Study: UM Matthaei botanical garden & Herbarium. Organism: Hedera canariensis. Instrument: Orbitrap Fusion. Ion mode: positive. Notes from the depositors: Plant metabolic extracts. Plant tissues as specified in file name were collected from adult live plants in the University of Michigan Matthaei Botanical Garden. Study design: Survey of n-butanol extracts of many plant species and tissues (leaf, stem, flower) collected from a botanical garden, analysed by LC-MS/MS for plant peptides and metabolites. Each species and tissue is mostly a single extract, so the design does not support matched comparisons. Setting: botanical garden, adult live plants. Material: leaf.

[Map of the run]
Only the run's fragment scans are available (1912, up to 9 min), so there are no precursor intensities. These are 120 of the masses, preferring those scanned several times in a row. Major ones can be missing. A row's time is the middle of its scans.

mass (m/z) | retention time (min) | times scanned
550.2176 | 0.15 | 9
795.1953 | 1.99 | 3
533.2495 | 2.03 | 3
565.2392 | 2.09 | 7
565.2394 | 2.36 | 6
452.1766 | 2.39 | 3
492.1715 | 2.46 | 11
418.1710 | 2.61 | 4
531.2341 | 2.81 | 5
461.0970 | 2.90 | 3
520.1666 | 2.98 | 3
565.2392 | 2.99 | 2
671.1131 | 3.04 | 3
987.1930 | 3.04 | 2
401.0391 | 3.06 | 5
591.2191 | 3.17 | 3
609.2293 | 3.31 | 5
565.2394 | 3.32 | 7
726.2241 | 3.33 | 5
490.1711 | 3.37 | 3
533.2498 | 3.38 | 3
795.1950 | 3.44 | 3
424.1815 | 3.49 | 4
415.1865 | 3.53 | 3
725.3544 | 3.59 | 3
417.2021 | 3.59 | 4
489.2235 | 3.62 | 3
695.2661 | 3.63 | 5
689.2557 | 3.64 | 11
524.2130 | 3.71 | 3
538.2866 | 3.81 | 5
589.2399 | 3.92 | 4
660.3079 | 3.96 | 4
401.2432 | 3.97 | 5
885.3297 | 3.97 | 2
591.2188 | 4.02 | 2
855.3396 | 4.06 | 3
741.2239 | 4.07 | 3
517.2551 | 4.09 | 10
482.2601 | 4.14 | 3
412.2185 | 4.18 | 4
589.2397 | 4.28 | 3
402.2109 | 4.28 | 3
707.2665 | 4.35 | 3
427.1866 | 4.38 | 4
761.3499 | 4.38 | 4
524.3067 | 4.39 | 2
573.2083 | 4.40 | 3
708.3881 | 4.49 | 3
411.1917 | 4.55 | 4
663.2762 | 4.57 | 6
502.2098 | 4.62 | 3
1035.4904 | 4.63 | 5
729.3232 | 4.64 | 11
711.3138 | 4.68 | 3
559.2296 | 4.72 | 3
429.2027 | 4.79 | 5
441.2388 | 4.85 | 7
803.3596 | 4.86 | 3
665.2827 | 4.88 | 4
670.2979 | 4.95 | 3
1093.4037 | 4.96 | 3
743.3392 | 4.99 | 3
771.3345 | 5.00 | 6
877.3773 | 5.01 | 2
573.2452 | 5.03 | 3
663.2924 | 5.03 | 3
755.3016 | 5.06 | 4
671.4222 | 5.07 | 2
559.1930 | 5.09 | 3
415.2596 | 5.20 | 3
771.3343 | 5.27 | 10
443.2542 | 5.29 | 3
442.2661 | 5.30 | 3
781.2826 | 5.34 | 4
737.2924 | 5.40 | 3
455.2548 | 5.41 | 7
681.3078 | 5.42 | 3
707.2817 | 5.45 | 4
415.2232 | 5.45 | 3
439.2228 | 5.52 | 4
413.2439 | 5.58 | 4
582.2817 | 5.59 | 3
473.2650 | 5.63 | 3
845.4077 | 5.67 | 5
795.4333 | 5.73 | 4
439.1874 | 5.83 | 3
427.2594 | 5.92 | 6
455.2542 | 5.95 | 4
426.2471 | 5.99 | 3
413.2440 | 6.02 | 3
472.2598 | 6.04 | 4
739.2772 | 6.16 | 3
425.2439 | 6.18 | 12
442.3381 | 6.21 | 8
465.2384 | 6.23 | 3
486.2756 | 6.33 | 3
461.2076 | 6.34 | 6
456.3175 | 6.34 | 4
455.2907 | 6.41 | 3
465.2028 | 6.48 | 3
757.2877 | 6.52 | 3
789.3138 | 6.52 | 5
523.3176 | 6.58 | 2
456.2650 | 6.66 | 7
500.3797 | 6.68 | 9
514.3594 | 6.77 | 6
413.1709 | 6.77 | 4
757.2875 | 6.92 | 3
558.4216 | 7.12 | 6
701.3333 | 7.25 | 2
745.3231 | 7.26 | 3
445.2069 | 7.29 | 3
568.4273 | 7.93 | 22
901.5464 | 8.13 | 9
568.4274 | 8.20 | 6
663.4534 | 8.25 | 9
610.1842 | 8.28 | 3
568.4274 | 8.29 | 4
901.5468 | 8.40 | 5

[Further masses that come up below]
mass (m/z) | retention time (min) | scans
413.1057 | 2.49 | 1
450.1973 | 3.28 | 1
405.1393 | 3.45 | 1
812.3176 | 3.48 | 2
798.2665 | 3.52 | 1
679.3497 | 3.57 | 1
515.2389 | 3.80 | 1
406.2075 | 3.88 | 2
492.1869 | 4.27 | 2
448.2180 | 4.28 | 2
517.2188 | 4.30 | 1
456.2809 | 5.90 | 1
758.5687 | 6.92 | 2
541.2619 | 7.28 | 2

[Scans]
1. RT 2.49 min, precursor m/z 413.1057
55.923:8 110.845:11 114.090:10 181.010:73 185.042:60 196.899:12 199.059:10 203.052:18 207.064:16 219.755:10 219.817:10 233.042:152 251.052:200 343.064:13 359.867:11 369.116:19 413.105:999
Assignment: [M+Na]+ of C16H22O11. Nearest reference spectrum Secologanoside 7-methyl ester, C=CC1C(OC2OC(CO)C(O)C(O)C2O)OC=C(C(=O)O)C1CC(=O)O; the fit is partial, so an isomer is as likely. Compound class: Prenol lipids.
Peaks: 413.105: C16H22NaO11+ (precursor) | 369.116: C15H22NaO9+ (CO2 lost) | 251.052: C10H12NaO6+ | 233.042: C10H10NaO5+ | 203.052: C6H12NaO6+ | 185.042: C6H10NaO5+ | 181.010: C6H6NaO5+

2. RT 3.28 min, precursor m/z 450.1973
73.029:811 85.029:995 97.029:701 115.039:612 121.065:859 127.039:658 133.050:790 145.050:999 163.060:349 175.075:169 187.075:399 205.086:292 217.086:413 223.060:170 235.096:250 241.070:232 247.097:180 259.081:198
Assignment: Tentatively OCC1OC(OCCc2ccc(O)cc2)C(OC2OCC(O)C(O)C2O)C(O)C1O or a related isomer (C19H28O11, [M+NH4]+).
Peaks: 259.081: C11H15O7+ | 247.097: C14H15O4+ | 241.070: C11H13O6+ | 235.096: C13H15O4+ | 223.060: C11H11O5+ | 217.086: C13H13O3+ | 205.086: C12H13O3+ | 187.075: C12H11O2+ | 175.075: C11H11O2+ | 163.060: C6H11O5+ | 145.050: C6H9O4+ | 133.050: C5H9O4+ | 127.039: C6H7O3+ | 121.065: C8H9O+ | 115.039: C5H7O3+ | 97.029: C5H5O2+ | 85.029: C4H5O2+ | 73.029: C3H5O2+
Ranked candidates for C19H28O11 [M+NH4]+: OCC1OC(OCCc2ccc(O)cc2)C(OC2OCC(O)C(O)C2O)C(O)C1O: 0.22 | OCCc1ccc(OC2OC(COC3OCC(O)C(O)C3O)C(O)C(O)C2O)cc1: 0.09 | Oc1ccc(CCOC2OC(COC3OCC(O)C(O)C3O)C(O)C(O)C2O)cc1: 0.08 | Darendoside A, OCC1OC(OCCc2ccc(O)cc2)C(OC2OCC(O)(CO)C2O)C(O)C1O: 0.03 | something else: 0.58

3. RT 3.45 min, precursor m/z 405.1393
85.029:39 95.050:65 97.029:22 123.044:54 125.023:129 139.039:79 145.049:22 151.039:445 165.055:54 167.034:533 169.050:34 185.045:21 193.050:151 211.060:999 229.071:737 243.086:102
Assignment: Tentatively Kingiside, COC(=O)C1=COC(OC2OC(CO)C(O)C(O)C2O)C2C(C)OC(=O)CC12 or a related isomer (C17H24O11, [M+H]+). Class: Organooxygen compounds.
Peaks: 243.086: C11H15O6+ | 229.071: C10H13O6+ | 211.060: C10H11O5+ | 193.050: C10H9O4+ | 167.034: C8H7O4+ | 165.055: C9H9O3+ | 151.039: C8H7O3+ | 139.039: C7H7O3+ | 125.023: C6H5O3+ | 123.044: C7H7O2+ | 95.050: C6H7O+

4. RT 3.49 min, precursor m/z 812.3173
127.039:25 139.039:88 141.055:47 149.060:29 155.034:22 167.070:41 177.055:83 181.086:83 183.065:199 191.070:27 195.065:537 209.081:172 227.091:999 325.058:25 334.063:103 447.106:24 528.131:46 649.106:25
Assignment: Tentatively COC(=O)C1=COC(OC2OC(COC3CC4C(C(=O)OC)=COC(OC5OC(CO)C(O)C(O)C5O)C4C(C)O3)C(O)C(O)C2O)C2C(C)OC(O)CC12 or a related isomer (C34H50O21, [M+NH4]+). Class: Organooxygen compounds.
Peaks: 227.091: C11H15O5+ | 209.081: C11H13O4+ | 195.065: C10H11O4+ | 183.065: C9H11O4+ | 181.086: C10H13O3+ | 177.055: C10H9O3+ | 167.070: C9H11O3+ | 141.055: C7H9O3+ | 139.039: C7H7O3+
Ranked candidates for C34H50O21 [M+NH4]+: COC(=O)C1=COC(OC2OC(COC3CC4C(C(=O)OC)=COC(OC5OC(CO)C(O)C(O)C5O)C4C(C)O3)C(O)C(O)C2O)C2C(C)OC(O)CC12: 0.21 | COC(=O)C1=COC(OC2OC(CO)C(O)C(O)C2O)C2C(C)OC(OC3C(OC4OC=C(C(=O)OC)C5CC(O)OC(C)C45)OC(CO)C(O)C3O)CC12 (in silico): 0.03 | something else: 0.76

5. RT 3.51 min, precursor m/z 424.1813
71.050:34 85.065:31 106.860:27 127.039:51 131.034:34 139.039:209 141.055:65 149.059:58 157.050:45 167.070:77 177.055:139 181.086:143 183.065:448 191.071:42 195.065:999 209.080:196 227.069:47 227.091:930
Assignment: [M+NH4]+, C17H26O11, COC(=O)C1=COC(OC2OC(CO)C(O)C(O)C2O)C2C(C)OC(O)CC12, Morroniside [level 2] A positional isomer or stereoisomer could give the same spectrum. Compound class: Organooxygen compounds.
Peaks: 227.091: C11H15O5+ | 209.080: C11H13O4+ | 195.065: C10H11O4+ | 191.071: C11H11O3+ | 183.065: C9H11O4+ | 181.086: C10H13O3+ | 177.055: C10H9O3+ | 167.070: C9H11O3+ | 157.050: C7H9O4+ | 149.059: C9H9O2+ | 141.055: C7H9O3+ | 139.039: C7H7O3+ | 131.034: C5H7O4+ | 127.039: C6H7O3+

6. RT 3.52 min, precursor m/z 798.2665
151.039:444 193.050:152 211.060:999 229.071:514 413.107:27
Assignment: Tentatively Secologanoside 7-methyl ester, C=CC1C(OC2OC(CO)C(O)C(O)C2O)OC=C(C(=O)O)C1CC(=O)O or a related isomer (C16H22O11, [2M+NH4]+). Class: Prenol lipids. This ion alone may not settle the call.
Peaks: 229.071: C10H13O6+ | 211.060: C10H11O5+ | 193.050: C10H9O4+ | 151.039: C8H7O3+

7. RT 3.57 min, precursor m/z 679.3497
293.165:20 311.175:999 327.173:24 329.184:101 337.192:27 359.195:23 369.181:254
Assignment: Tentatively CCC12CC34CC(C(=O)OC)=C5Nc6ccccc6C5(CCN3C1C1CC3(C(C)O)C5OC5CN5CCC6(c7ccccc7NC16O2)C53)C4O or a related isomer (C40H46N4O6, [M+H]+). Class: Aspidospermatan-type alkaloids.
Peaks: 369.181: C21H25N2O4+ | 329.184: C16H27NO6+• | 311.175: C19H23N2O2+
Ranked candidates for C40H46N4O6 [M+H]+: CCC12CC34CC(C(=O)OC)=C5Nc6ccccc6C5(CCN3C1C1CC3(C(C)O)C5OC5CN5CCC6(c7ccccc7NC16O2)C53)C4O: 0.11 | CCC12CC34CC(C(=O)OC)=C5Nc6ccccc6C5(CCN3C1C1CC3(CCO)C5OC5CN5CCC6(c7ccccc7NC16O2)C53)C4O: 0.05 | something else: 0.84

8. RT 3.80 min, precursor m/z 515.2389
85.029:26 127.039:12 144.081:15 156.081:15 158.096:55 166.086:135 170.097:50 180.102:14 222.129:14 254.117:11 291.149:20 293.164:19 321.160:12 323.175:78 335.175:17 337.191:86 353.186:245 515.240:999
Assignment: Tentatively CC=C1CN2C3CC1C(COC1OC(CO)C(O)C(O)C1O)(C(=O)OC)C2Cc1c3[nH]c2ccccc12 or a related isomer (C27H34N2O8, [M+H]+).
Peaks: 515.240: C27H35N2O8+ (precursor) | 353.186: C21H25N2O3+ | 337.191: C21H25N2O2+ | 335.175: C21H23N2O2+ | 323.175: C20H23N2O2+ | 321.160: C20H21N2O2+ | 291.149: C19H19N2O+ | 254.117: C16H16NO2+ | 222.129: C16H16N+ | 180.102: C10H14NO2+ | 170.097: C12H12N+ | 166.086: C9H12NO2+ | 158.096: C11H12N+ | 156.081: C11H10N+ | 144.081: C10H10N+ | 127.039: C6H7O3+ | 85.029: C4H5O2+

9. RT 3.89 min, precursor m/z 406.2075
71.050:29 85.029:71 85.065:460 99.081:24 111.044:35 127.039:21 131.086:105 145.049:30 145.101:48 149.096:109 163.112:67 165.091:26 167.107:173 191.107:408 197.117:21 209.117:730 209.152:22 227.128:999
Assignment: C18H28O9, seen as [M+NH4]+. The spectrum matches 12:4+3O fatty acyl hexoside, O=C(O)CC1CCC(=O)C1CC=CCCOC1OC(CO)C(O)C(O)C1O (MSI level 2). Regioisomers cannot be ruled out by MS2. (Lipids and lipid-like molecules > Fatty Acyls).
Peaks: 227.128: C12H19O4+ | 209.117: C12H17O3+ | 197.117: C11H17O3+ | 191.107: C12H15O2+ | 167.107: C10H15O2+ | 165.091: C10H13O2+ | 163.112: C11H15O+ | 149.096: C10H13O+ | 145.101: C11H13+ | 145.049: C6H9O4+ | 131.086: C10H11+ | 127.039: C6H7O3+ | 111.044: C6H7O2+ | 99.081: C6H11O+ | 85.065: C5H9O+ | 85.029: C4H5O2+ | 71.050: C4H7O+

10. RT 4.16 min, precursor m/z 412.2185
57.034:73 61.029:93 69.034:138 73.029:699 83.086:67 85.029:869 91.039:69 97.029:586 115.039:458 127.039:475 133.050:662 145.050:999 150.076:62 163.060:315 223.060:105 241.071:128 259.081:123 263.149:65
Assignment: Putatively 3-Hexenylvicianoside (C17H30O10, [M+NH4]+): C1(OCC2OC(OCCC=CCC)C(O)C(O)C2O)OCC(O)C(O)C1O Stereochemistry is not determined.
Peaks: 263.149: C12H23O6+ | 223.060: C11H11O5+ | 163.060: C6H11O5+ | 150.076: C5H12NO4+ | 145.050: C6H9O4+ | 133.050: C5H9O4+ | 127.039: C6H7O3+ | 115.039: C5H7O3+ | 97.029: C5H5O2+ | 91.039: C3H7O3+ | 85.029: C4H5O2+ | 83.086: C6H11+ | 73.029: C3H5O2+ | 69.034: C4H5O+ | 61.029: C2H5O2+ | 57.034: C3H5O+

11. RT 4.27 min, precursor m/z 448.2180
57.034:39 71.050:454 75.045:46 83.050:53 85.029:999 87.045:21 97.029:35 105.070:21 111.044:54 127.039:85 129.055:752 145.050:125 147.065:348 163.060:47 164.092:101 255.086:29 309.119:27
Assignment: Tentatively CC1OC(OC2C(O)C(CO)OC(OCCc3ccccc3)C2O)C(O)C(O)C1O or a related isomer (C20H30O10, [M+NH4]+).
Peaks: 164.092: C6H14NO4+ | 163.060: C6H11O5+ | 147.065: C6H11O4+ | 145.050: C6H9O4+ | 129.055: C6H9O3+ | 127.039: C6H7O3+ | 111.044: C6H7O2+ | 85.029: C4H5O2+ | 83.050: C5H7O+ | 75.045: C3H7O2+ | 71.050: C4H7O+

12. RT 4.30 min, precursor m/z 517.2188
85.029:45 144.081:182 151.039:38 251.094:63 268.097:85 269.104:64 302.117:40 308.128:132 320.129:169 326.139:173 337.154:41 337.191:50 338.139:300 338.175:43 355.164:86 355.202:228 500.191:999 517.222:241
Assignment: [M+H]+ of C26H32N2O9; probably Strictosidinic acid, C=CC1C(OC2OC(CO)C(O)C(O)C2O)OC=C(C(=O)O)C1CC1NCCc2c1[nH]c1ccccc21 or a near isomer. Class: Prenol lipids.
Peaks: 517.222: C26H33N2O9+ (precursor) | 500.191: C26H30NO9+ (NH3 lost) | 355.202: C21H27N2O3+ | 338.175: C21H24NO3+ | 338.139: C20H20NO4+ | 337.191: C21H25N2O2+ | 326.139: C19H20NO4+ | 320.129: C20H18NO3+ | 308.128: C19H18NO3+ | 268.097: C16H14NO3+ | 144.081: C10H10N+ | 85.029: C4H5O2+

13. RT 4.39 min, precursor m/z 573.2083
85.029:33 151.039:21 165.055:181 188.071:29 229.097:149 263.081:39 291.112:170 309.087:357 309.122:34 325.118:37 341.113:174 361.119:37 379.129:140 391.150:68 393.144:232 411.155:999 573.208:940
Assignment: Tentatively C=CC1C(OC2OC(CO)C(O)C(O)C2O)OC=C(C(=O)OC)C1CC1=NC(C(=O)O)Cc2c1[nH]c1ccccc21 or a related isomer (C28H32N2O11, [M+H]+).
Peaks: 573.208: C28H33N2O11+ (precursor) | 411.155: C22H23N2O6+ | 393.144: C22H21N2O5+ | 391.150: C19H23N2O7+ | 379.129: C21H19N2O5+ | 341.113: C18H17N2O5+ | 309.087: C17H13N2O4+ | 291.112: C18H15N2O2+ | 229.097: C13H13N2O2+ | 165.055: C9H9O3+

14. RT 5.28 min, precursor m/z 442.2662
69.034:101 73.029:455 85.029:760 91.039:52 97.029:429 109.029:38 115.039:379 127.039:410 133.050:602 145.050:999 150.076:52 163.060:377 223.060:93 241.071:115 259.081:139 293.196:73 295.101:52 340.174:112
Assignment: Putatively 2-octoxy-6-[[(2S,3R,4S,5R)-3,4,5-trihydroxyoxan-2-yl]oxymethyl]oxane-3,4,5-triol (C19H36O10, [M+NH4]+): C(CCCCCC)COC1OC(COC2OCC(O)C(O)C2O)C(O)C(O)C1O Stereochemistry is not determined.
Peaks: 293.196: C14H29O6+ | 241.071: C11H13O6+ | 223.060: C11H11O5+ | 163.060: C6H11O5+ | 150.076: C5H12NO4+ | 145.050: C6H9O4+ | 133.050: C5H9O4+ | 127.039: C6H7O3+ | 115.039: C5H7O3+ | 109.029: C6H5O2+ | 97.029: C5H5O2+ | 91.039: C3H7O3+ | 85.029: C4H5O2+ | 73.029: C3H5O2+ | 69.034: C4H5O+

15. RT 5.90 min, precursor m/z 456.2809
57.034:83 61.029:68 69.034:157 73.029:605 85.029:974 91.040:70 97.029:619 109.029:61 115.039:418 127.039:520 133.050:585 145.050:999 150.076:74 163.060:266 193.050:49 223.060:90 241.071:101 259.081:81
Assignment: Tentatively CCCCCCCCOC1OC(COC2OC(C)C(O)C(O)C2O)C(O)C(O)C1O or a related isomer (C20H38O10, [M+NH4]+). Class: Fatty Acyls.
Peaks: 241.071: C11H13O6+ | 223.060: C11H11O5+ | 193.050: C10H9O4+ | 163.060: C6H11O5+ | 150.076: C5H12NO4+ | 145.050: C6H9O4+ | 133.050: C5H9O4+ | 127.039: C6H7O3+ | 115.039: C5H7O3+ | 109.029: C6H5O2+ | 97.029: C5H5O2+ | 91.040: C3H7O3+ | 85.029: C4H5O2+ | 73.029: C3H5O2+ | 69.034: C4H5O+ | 61.029: C2H5O2+ | 57.034: C3H5O+

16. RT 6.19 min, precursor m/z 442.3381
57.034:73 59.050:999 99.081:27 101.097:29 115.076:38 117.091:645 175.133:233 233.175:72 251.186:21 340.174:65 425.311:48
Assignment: Likely PPG (7), CC(O)COC(C)COC(C)COC(C)COC(C)COC(C)COC(C)CO (C21H44O8, [M+NH4]+). Class: Organooxygen compounds.
Peaks: 425.311: C21H45O8+ (NH3 lost) | 233.175: C12H25O4+ | 175.133: C9H19O3+ | 117.091: C6H13O2+ | 59.050: C3H7O+ | 57.034: C3H5O+
Ranked candidates for C21H44O8 [M+NH4]+: PPG (7), CC(O)COC(C)COC(C)COC(C)COC(C)COC(C)COC(C)CO: 0.86 | CC(O)COCC(C)OCC(C)OCC(C)OCC(C)OCC(C)OCC(C)O: 0.03 | something else: 0.11

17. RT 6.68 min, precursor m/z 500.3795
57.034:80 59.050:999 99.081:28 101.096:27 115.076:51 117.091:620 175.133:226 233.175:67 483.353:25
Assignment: Likely PPG (8), CC(O)COC(C)COC(C)COC(C)COC(C)COC(C)COC(C)COC(C)CO (C24H50O9, [M+NH4]+). Class: Organooxygen compounds.
Peaks: 233.175: C12H25O4+ | 175.133: C9H19O3+ | 117.091: C6H13O2+ | 115.076: C6H11O2+ | 59.050: C3H7O+ | 57.034: C3H5O+
Ranked candidates for C24H50O9 [M+NH4]+: PPG (8), CC(O)COC(C)COC(C)COC(C)COC(C)COC(C)COC(C)COC(C)CO: 0.72 | CC(O)COC(C)COC(C)COC(C)COCC(C)OCC(C)OCC(C)OCC(C)O: 0.06 | something else: 0.22

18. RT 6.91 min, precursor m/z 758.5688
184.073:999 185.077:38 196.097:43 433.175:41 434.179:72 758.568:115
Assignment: [M+H]+ of PC 34:2, C42H80NO8P (rule-based lipid annotation).
Peaks: 758.568: C42H81NO8P+ (precursor) | 196.097: C10H14NO3+ | 184.073: C5H15NO4P+

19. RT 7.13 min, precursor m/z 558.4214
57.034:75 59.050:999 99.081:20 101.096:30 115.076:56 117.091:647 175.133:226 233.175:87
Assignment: C27H56O10, seen as [M+NH4]+; assigned to PPG (9), CC(O)COC(C)COC(C)COC(C)COC(C)COC(C)COC(C)COC(C)COC(C)CO. Class: Organooxygen compounds.
Peaks: 233.175: C12H25O4+ | 175.133: C9H19O3+ | 117.091: C6H13O2+ | 115.076: C6H11O2+ | 59.050: C3H7O+ | 57.034: C3H5O+
Ranked candidates for C27H56O10 [M+NH4]+: PPG (9), CC(O)COC(C)COC(C)COC(C)COC(C)COC(C)COC(C)COC(C)COC(C)CO: 0.97 | something else: 0.03

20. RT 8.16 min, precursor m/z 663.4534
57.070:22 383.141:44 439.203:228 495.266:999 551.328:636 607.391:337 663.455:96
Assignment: Level 2: Tris(2,4-di-tert-butylphenyl)phosphate | C42H63O4P | [M+H]+ | CC(C)(C)c1ccc(OP(=O)(Oc2ccc(C(C)(C)C)cc2C(C)(C)C)Oc2ccc(C(C)(C)C)cc2C(C)(C)C)c(C(C)(C)C)c1. Belongs to Organic acids and derivatives / Organic phosphoric acids and derivatives.
Peaks: 663.455: C42H64O4P+ (precursor) | 607.391: C38H56O4P+ (C4H8 lost) | 551.328: C34H48O4P+ | 495.266: C30H40O4P+ | 439.203: C26H32O4P+ | 383.141: C22H24O4P+

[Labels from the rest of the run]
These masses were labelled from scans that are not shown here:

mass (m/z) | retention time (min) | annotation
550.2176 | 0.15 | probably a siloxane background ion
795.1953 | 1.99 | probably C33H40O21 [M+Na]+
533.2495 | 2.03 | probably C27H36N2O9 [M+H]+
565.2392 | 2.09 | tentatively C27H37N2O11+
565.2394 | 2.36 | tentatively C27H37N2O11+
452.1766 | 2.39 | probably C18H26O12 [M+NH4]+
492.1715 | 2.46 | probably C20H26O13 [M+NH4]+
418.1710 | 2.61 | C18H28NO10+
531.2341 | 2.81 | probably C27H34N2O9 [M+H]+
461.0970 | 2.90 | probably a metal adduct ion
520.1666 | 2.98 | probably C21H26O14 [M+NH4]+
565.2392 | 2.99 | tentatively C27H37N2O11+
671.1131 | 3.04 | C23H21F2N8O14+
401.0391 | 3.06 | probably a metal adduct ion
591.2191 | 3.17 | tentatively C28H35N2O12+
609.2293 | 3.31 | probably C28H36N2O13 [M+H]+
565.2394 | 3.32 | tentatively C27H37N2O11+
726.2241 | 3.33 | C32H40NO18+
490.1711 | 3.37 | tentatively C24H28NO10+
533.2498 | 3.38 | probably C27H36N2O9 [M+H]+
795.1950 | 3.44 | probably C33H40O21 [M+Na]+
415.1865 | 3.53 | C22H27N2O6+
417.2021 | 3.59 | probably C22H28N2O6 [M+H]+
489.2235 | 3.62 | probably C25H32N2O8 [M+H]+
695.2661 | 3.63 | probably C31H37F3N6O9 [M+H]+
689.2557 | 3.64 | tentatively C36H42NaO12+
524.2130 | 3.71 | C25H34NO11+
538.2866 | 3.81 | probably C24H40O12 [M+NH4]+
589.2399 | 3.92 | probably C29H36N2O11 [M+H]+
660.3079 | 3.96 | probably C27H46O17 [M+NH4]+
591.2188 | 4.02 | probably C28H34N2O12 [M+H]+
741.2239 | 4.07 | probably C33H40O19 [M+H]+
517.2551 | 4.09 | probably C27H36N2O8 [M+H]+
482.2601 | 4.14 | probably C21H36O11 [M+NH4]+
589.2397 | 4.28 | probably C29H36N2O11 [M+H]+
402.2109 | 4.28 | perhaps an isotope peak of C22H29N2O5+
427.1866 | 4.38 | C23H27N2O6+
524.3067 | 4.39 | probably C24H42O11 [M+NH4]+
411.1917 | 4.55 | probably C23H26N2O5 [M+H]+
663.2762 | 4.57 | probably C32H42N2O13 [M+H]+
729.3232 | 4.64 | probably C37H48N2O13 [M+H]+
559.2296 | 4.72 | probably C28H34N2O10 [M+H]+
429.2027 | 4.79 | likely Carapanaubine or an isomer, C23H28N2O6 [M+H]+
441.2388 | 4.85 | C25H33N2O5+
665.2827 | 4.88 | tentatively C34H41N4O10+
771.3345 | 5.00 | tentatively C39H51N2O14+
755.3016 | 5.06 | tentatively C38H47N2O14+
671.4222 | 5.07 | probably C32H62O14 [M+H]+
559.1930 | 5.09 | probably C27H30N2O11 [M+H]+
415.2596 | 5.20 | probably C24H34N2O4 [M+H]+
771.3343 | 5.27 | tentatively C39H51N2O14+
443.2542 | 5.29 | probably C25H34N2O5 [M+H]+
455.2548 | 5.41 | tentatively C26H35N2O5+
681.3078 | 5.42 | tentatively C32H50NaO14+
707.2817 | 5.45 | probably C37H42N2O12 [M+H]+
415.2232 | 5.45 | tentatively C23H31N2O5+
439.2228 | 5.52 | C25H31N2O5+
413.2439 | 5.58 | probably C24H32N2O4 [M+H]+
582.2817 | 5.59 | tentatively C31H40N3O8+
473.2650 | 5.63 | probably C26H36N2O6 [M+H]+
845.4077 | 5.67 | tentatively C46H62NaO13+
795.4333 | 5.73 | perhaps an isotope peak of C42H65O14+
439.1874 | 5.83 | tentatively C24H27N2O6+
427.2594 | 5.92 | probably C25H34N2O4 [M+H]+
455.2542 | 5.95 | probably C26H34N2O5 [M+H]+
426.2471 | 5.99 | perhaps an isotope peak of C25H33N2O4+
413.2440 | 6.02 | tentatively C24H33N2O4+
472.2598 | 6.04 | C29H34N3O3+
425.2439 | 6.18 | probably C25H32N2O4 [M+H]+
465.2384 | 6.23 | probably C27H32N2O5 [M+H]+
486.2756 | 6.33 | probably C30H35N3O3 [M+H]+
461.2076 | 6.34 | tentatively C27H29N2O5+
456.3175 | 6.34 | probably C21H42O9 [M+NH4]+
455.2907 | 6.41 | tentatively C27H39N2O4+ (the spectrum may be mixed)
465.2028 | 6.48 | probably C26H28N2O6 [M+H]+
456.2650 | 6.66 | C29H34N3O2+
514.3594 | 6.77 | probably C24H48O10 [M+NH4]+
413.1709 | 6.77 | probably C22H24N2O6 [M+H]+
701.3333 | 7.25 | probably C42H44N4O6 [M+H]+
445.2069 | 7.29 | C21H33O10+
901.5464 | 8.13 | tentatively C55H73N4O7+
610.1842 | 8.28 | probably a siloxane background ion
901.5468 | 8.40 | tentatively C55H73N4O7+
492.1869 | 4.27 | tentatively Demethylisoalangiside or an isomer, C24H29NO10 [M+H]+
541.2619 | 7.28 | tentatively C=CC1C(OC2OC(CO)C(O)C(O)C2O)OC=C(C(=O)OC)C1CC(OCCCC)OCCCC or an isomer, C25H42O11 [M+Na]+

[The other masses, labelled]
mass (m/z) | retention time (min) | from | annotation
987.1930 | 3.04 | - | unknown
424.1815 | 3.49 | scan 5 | putatively Morroniside or an isomer, C17H26O11 [M+NH4]+
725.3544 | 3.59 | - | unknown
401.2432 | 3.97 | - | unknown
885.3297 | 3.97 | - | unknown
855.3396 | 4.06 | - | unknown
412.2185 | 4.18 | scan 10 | putatively 3-Hexenylvicianoside or an isomer, C17H30O10 [M+NH4]+
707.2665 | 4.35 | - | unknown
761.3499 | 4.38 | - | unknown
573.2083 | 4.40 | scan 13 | tentatively C=CC1C(OC2OC(CO)C(O)C(O)C2O)OC=C(C(=O)OC)C1CC1=NC(C(=O)O)Cc2c1[nH]c1ccccc21 or an isomer, C28H32N2O11 [M+H]+
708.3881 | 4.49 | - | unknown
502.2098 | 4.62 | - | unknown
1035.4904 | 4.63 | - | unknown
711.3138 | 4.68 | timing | probably [M+H-H2O]+ of the molecule that gives 729.3232 (C37H48N2O13)
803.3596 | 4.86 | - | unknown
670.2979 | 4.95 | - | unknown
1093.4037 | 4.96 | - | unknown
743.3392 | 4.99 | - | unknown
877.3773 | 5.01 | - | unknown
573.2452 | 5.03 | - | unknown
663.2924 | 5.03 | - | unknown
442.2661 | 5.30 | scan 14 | putatively 2-octoxy-6-[[(2S,3R,4S,5R)-3,4,5-trihydroxyoxan-2-yl]oxymethyl]oxane-3,4,5-triol or an isomer, C19H36O10 [M+NH4]+
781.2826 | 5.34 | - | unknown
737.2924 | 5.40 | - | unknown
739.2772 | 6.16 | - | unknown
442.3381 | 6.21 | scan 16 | likely PPG (7), C21H44O8 [M+NH4]+, usually a lab contaminant
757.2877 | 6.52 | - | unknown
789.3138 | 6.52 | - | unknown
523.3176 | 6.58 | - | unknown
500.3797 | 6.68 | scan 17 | likely PPG (8), C24H50O9 [M+NH4]+, usually a lab contaminant
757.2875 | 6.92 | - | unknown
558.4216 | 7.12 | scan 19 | PPG (9), C27H56O10 [M+NH4]+, usually a lab contaminant
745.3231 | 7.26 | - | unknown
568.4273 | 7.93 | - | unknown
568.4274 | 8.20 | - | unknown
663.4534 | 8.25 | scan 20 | putatively Tris(2,4-di-tert-butylphenyl)phosphate, C42H63O4P [M+H]+, usually a lab contaminant
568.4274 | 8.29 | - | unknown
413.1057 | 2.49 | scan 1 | tentatively Secologanoside 7-methyl ester or an isomer, C16H22O11 [M+Na]+
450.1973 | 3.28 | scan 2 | tentatively OCC1OC(OCCc2ccc(O)cc2)C(OC2OCC(O)C(O)C2O)C(O)C1O or an isomer, C19H28O11 [M+NH4]+
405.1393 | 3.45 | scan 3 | tentatively Kingiside or an isomer, C17H24O11 [M+H]+
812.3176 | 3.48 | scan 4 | tentatively COC(=O)C1=COC(OC2OC(COC3CC4C(C(=O)OC)=COC(OC5OC(CO)C(O)C(O)C5O)C4C(C)O3)C(O)C(O)C2O)C2C(C)OC(O)CC12 or an isomer, C34H50O21 [M+NH4]+
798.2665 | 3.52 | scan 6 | tentatively Secologanoside 7-methyl ester or an isomer, C16H22O11 [2M+NH4]+
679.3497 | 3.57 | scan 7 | tentatively CCC12CC34CC(C(=O)OC)=C5Nc6ccccc6C5(CCN3C1C1CC3(C(C)O)C5OC5CN5CCC6(c7ccccc7NC16O2)C53)C4O or an isomer, C40H46N4O6 [M+H]+
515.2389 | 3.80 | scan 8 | tentatively CC=C1CN2C3CC1C(COC1OC(CO)C(O)C(O)C1O)(C(=O)OC)C2Cc1c3[nH]c2ccccc12 or an isomer, C27H34N2O8 [M+H]+
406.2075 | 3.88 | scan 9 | putatively 12:4+3O fatty acyl hexoside or an isomer, C18H28O9 [M+NH4]+
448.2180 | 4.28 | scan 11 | tentatively CC1OC(OC2C(O)C(CO)OC(OCCc3ccccc3)C2O)C(O)C(O)C1O or an isomer, C20H30O10 [M+NH4]+
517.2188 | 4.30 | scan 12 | likely Strictosidinic acid or an isomer, C26H32N2O9 [M+H]+
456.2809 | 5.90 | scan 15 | tentatively CCCCCCCCOC1OC(COC2OC(C)C(O)C(O)C2O)C(O)C(O)C1O or an isomer, C20H38O10 [M+NH4]+
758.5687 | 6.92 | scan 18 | PC 34:2, C42H80NO8P [M+H]+

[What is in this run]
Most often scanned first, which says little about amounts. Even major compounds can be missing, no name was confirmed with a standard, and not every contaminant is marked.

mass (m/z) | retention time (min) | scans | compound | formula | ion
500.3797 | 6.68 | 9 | likely PPG (8), usually a lab contaminant | C24H50O9 | [M+NH4]+
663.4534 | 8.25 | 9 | putatively Tris(2,4-di-tert-butylphenyl)phosphate, usually a lab contaminant | C42H63O4P | [M+H]+
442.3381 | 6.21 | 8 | likely PPG (7), usually a lab contaminant | C21H44O8 | [M+NH4]+
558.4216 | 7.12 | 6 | PPG (9), usually a lab contaminant | C27H56O10 | [M+NH4]+
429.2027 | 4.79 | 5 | likely Carapanaubine or an isomer | C23H28N2O6 | [M+H]+
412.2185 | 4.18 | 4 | putatively 3-Hexenylvicianoside or an isomer | C17H30O10 | [M+NH4]+
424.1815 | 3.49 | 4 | putatively Morroniside or an isomer | C17H26O11 | [M+NH4]+
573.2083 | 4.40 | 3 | tentatively C=CC1C(OC2OC(CO)C(O)C(O)C2O)OC=C(C(=O)OC)C1CC1=NC(C(=O)O)Cc2c1[nH]c1ccccc21 or an isomer | C28H32N2O11 | [M+H]+
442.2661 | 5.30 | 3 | putatively 2-octoxy-6-[[(2S,3R,4S,5R)-3,4,5-trihydroxyoxan-2-yl]oxymethyl]oxane-3,4,5-triol or an isomer | C19H36O10 | [M+NH4]+
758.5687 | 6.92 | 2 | PC 34:2 | C42H80NO8P | [M+H]+
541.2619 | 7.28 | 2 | tentatively C=CC1C(OC2OC(CO)C(O)C(O)C2O)OC=C(C(=O)OC)C1CC(OCCCC)OCCCC or an isomer | C25H42O11 | [M+Na]+
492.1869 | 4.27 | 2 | tentatively Demethylisoalangiside or an isomer | C24H29NO10 | [M+H]+
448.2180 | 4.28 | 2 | tentatively CC1OC(OC2C(O)C(CO)OC(OCCc3ccccc3)C2O)C(O)C(O)C1O or an isomer | C20H30O10 | [M+NH4]+
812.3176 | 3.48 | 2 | tentatively COC(=O)C1=COC(OC2OC(COC3CC4C(C(=O)OC)=COC(OC5OC(CO)C(O)C(O)C5O)C4C(C)O3)C(O)C(O)C2O)C2C(C)OC(O)CC12 or an isomer | C34H50O21 | [M+NH4]+
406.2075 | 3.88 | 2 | putatively 12:4+3O fatty acyl hexoside or an isomer | C18H28O9 | [M+NH4]+
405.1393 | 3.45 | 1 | tentatively Kingiside or an isomer | C17H24O11 | [M+H]+
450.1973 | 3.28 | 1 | tentatively OCC1OC(OCCc2ccc(O)cc2)C(OC2OCC(O)C(O)C2O)C(O)C1O or an isomer | C19H28O11 | [M+NH4]+
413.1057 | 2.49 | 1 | tentatively Secologanoside 7-methyl ester or an isomer | C16H22O11 | [M+Na]+
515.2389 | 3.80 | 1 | tentatively CC=C1CN2C3CC1C(COC1OC(CO)C(O)C(O)C1O)(C(=O)OC)C2Cc1c3[nH]c2ccccc12 or an isomer | C27H34N2O8 | [M+H]+
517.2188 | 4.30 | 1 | likely Strictosidinic acid or an isomer | C26H32N2O9 | [M+H]+
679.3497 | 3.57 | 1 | tentatively CCC12CC34CC(C(=O)OC)=C5Nc6ccccc6C5(CCN3C1C1CC3(C(C)O)C5OC5CN5CCC6(c7ccccc7NC16O2)C53)C4O or an isomer | C40H46N4O6 | [M+H]+
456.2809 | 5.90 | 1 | tentatively CCCCCCCCOC1OC(COC2OC(C)C(O)C(O)C2O)C(O)C(O)C1O or an isomer | C20H38O10 | [M+NH4]+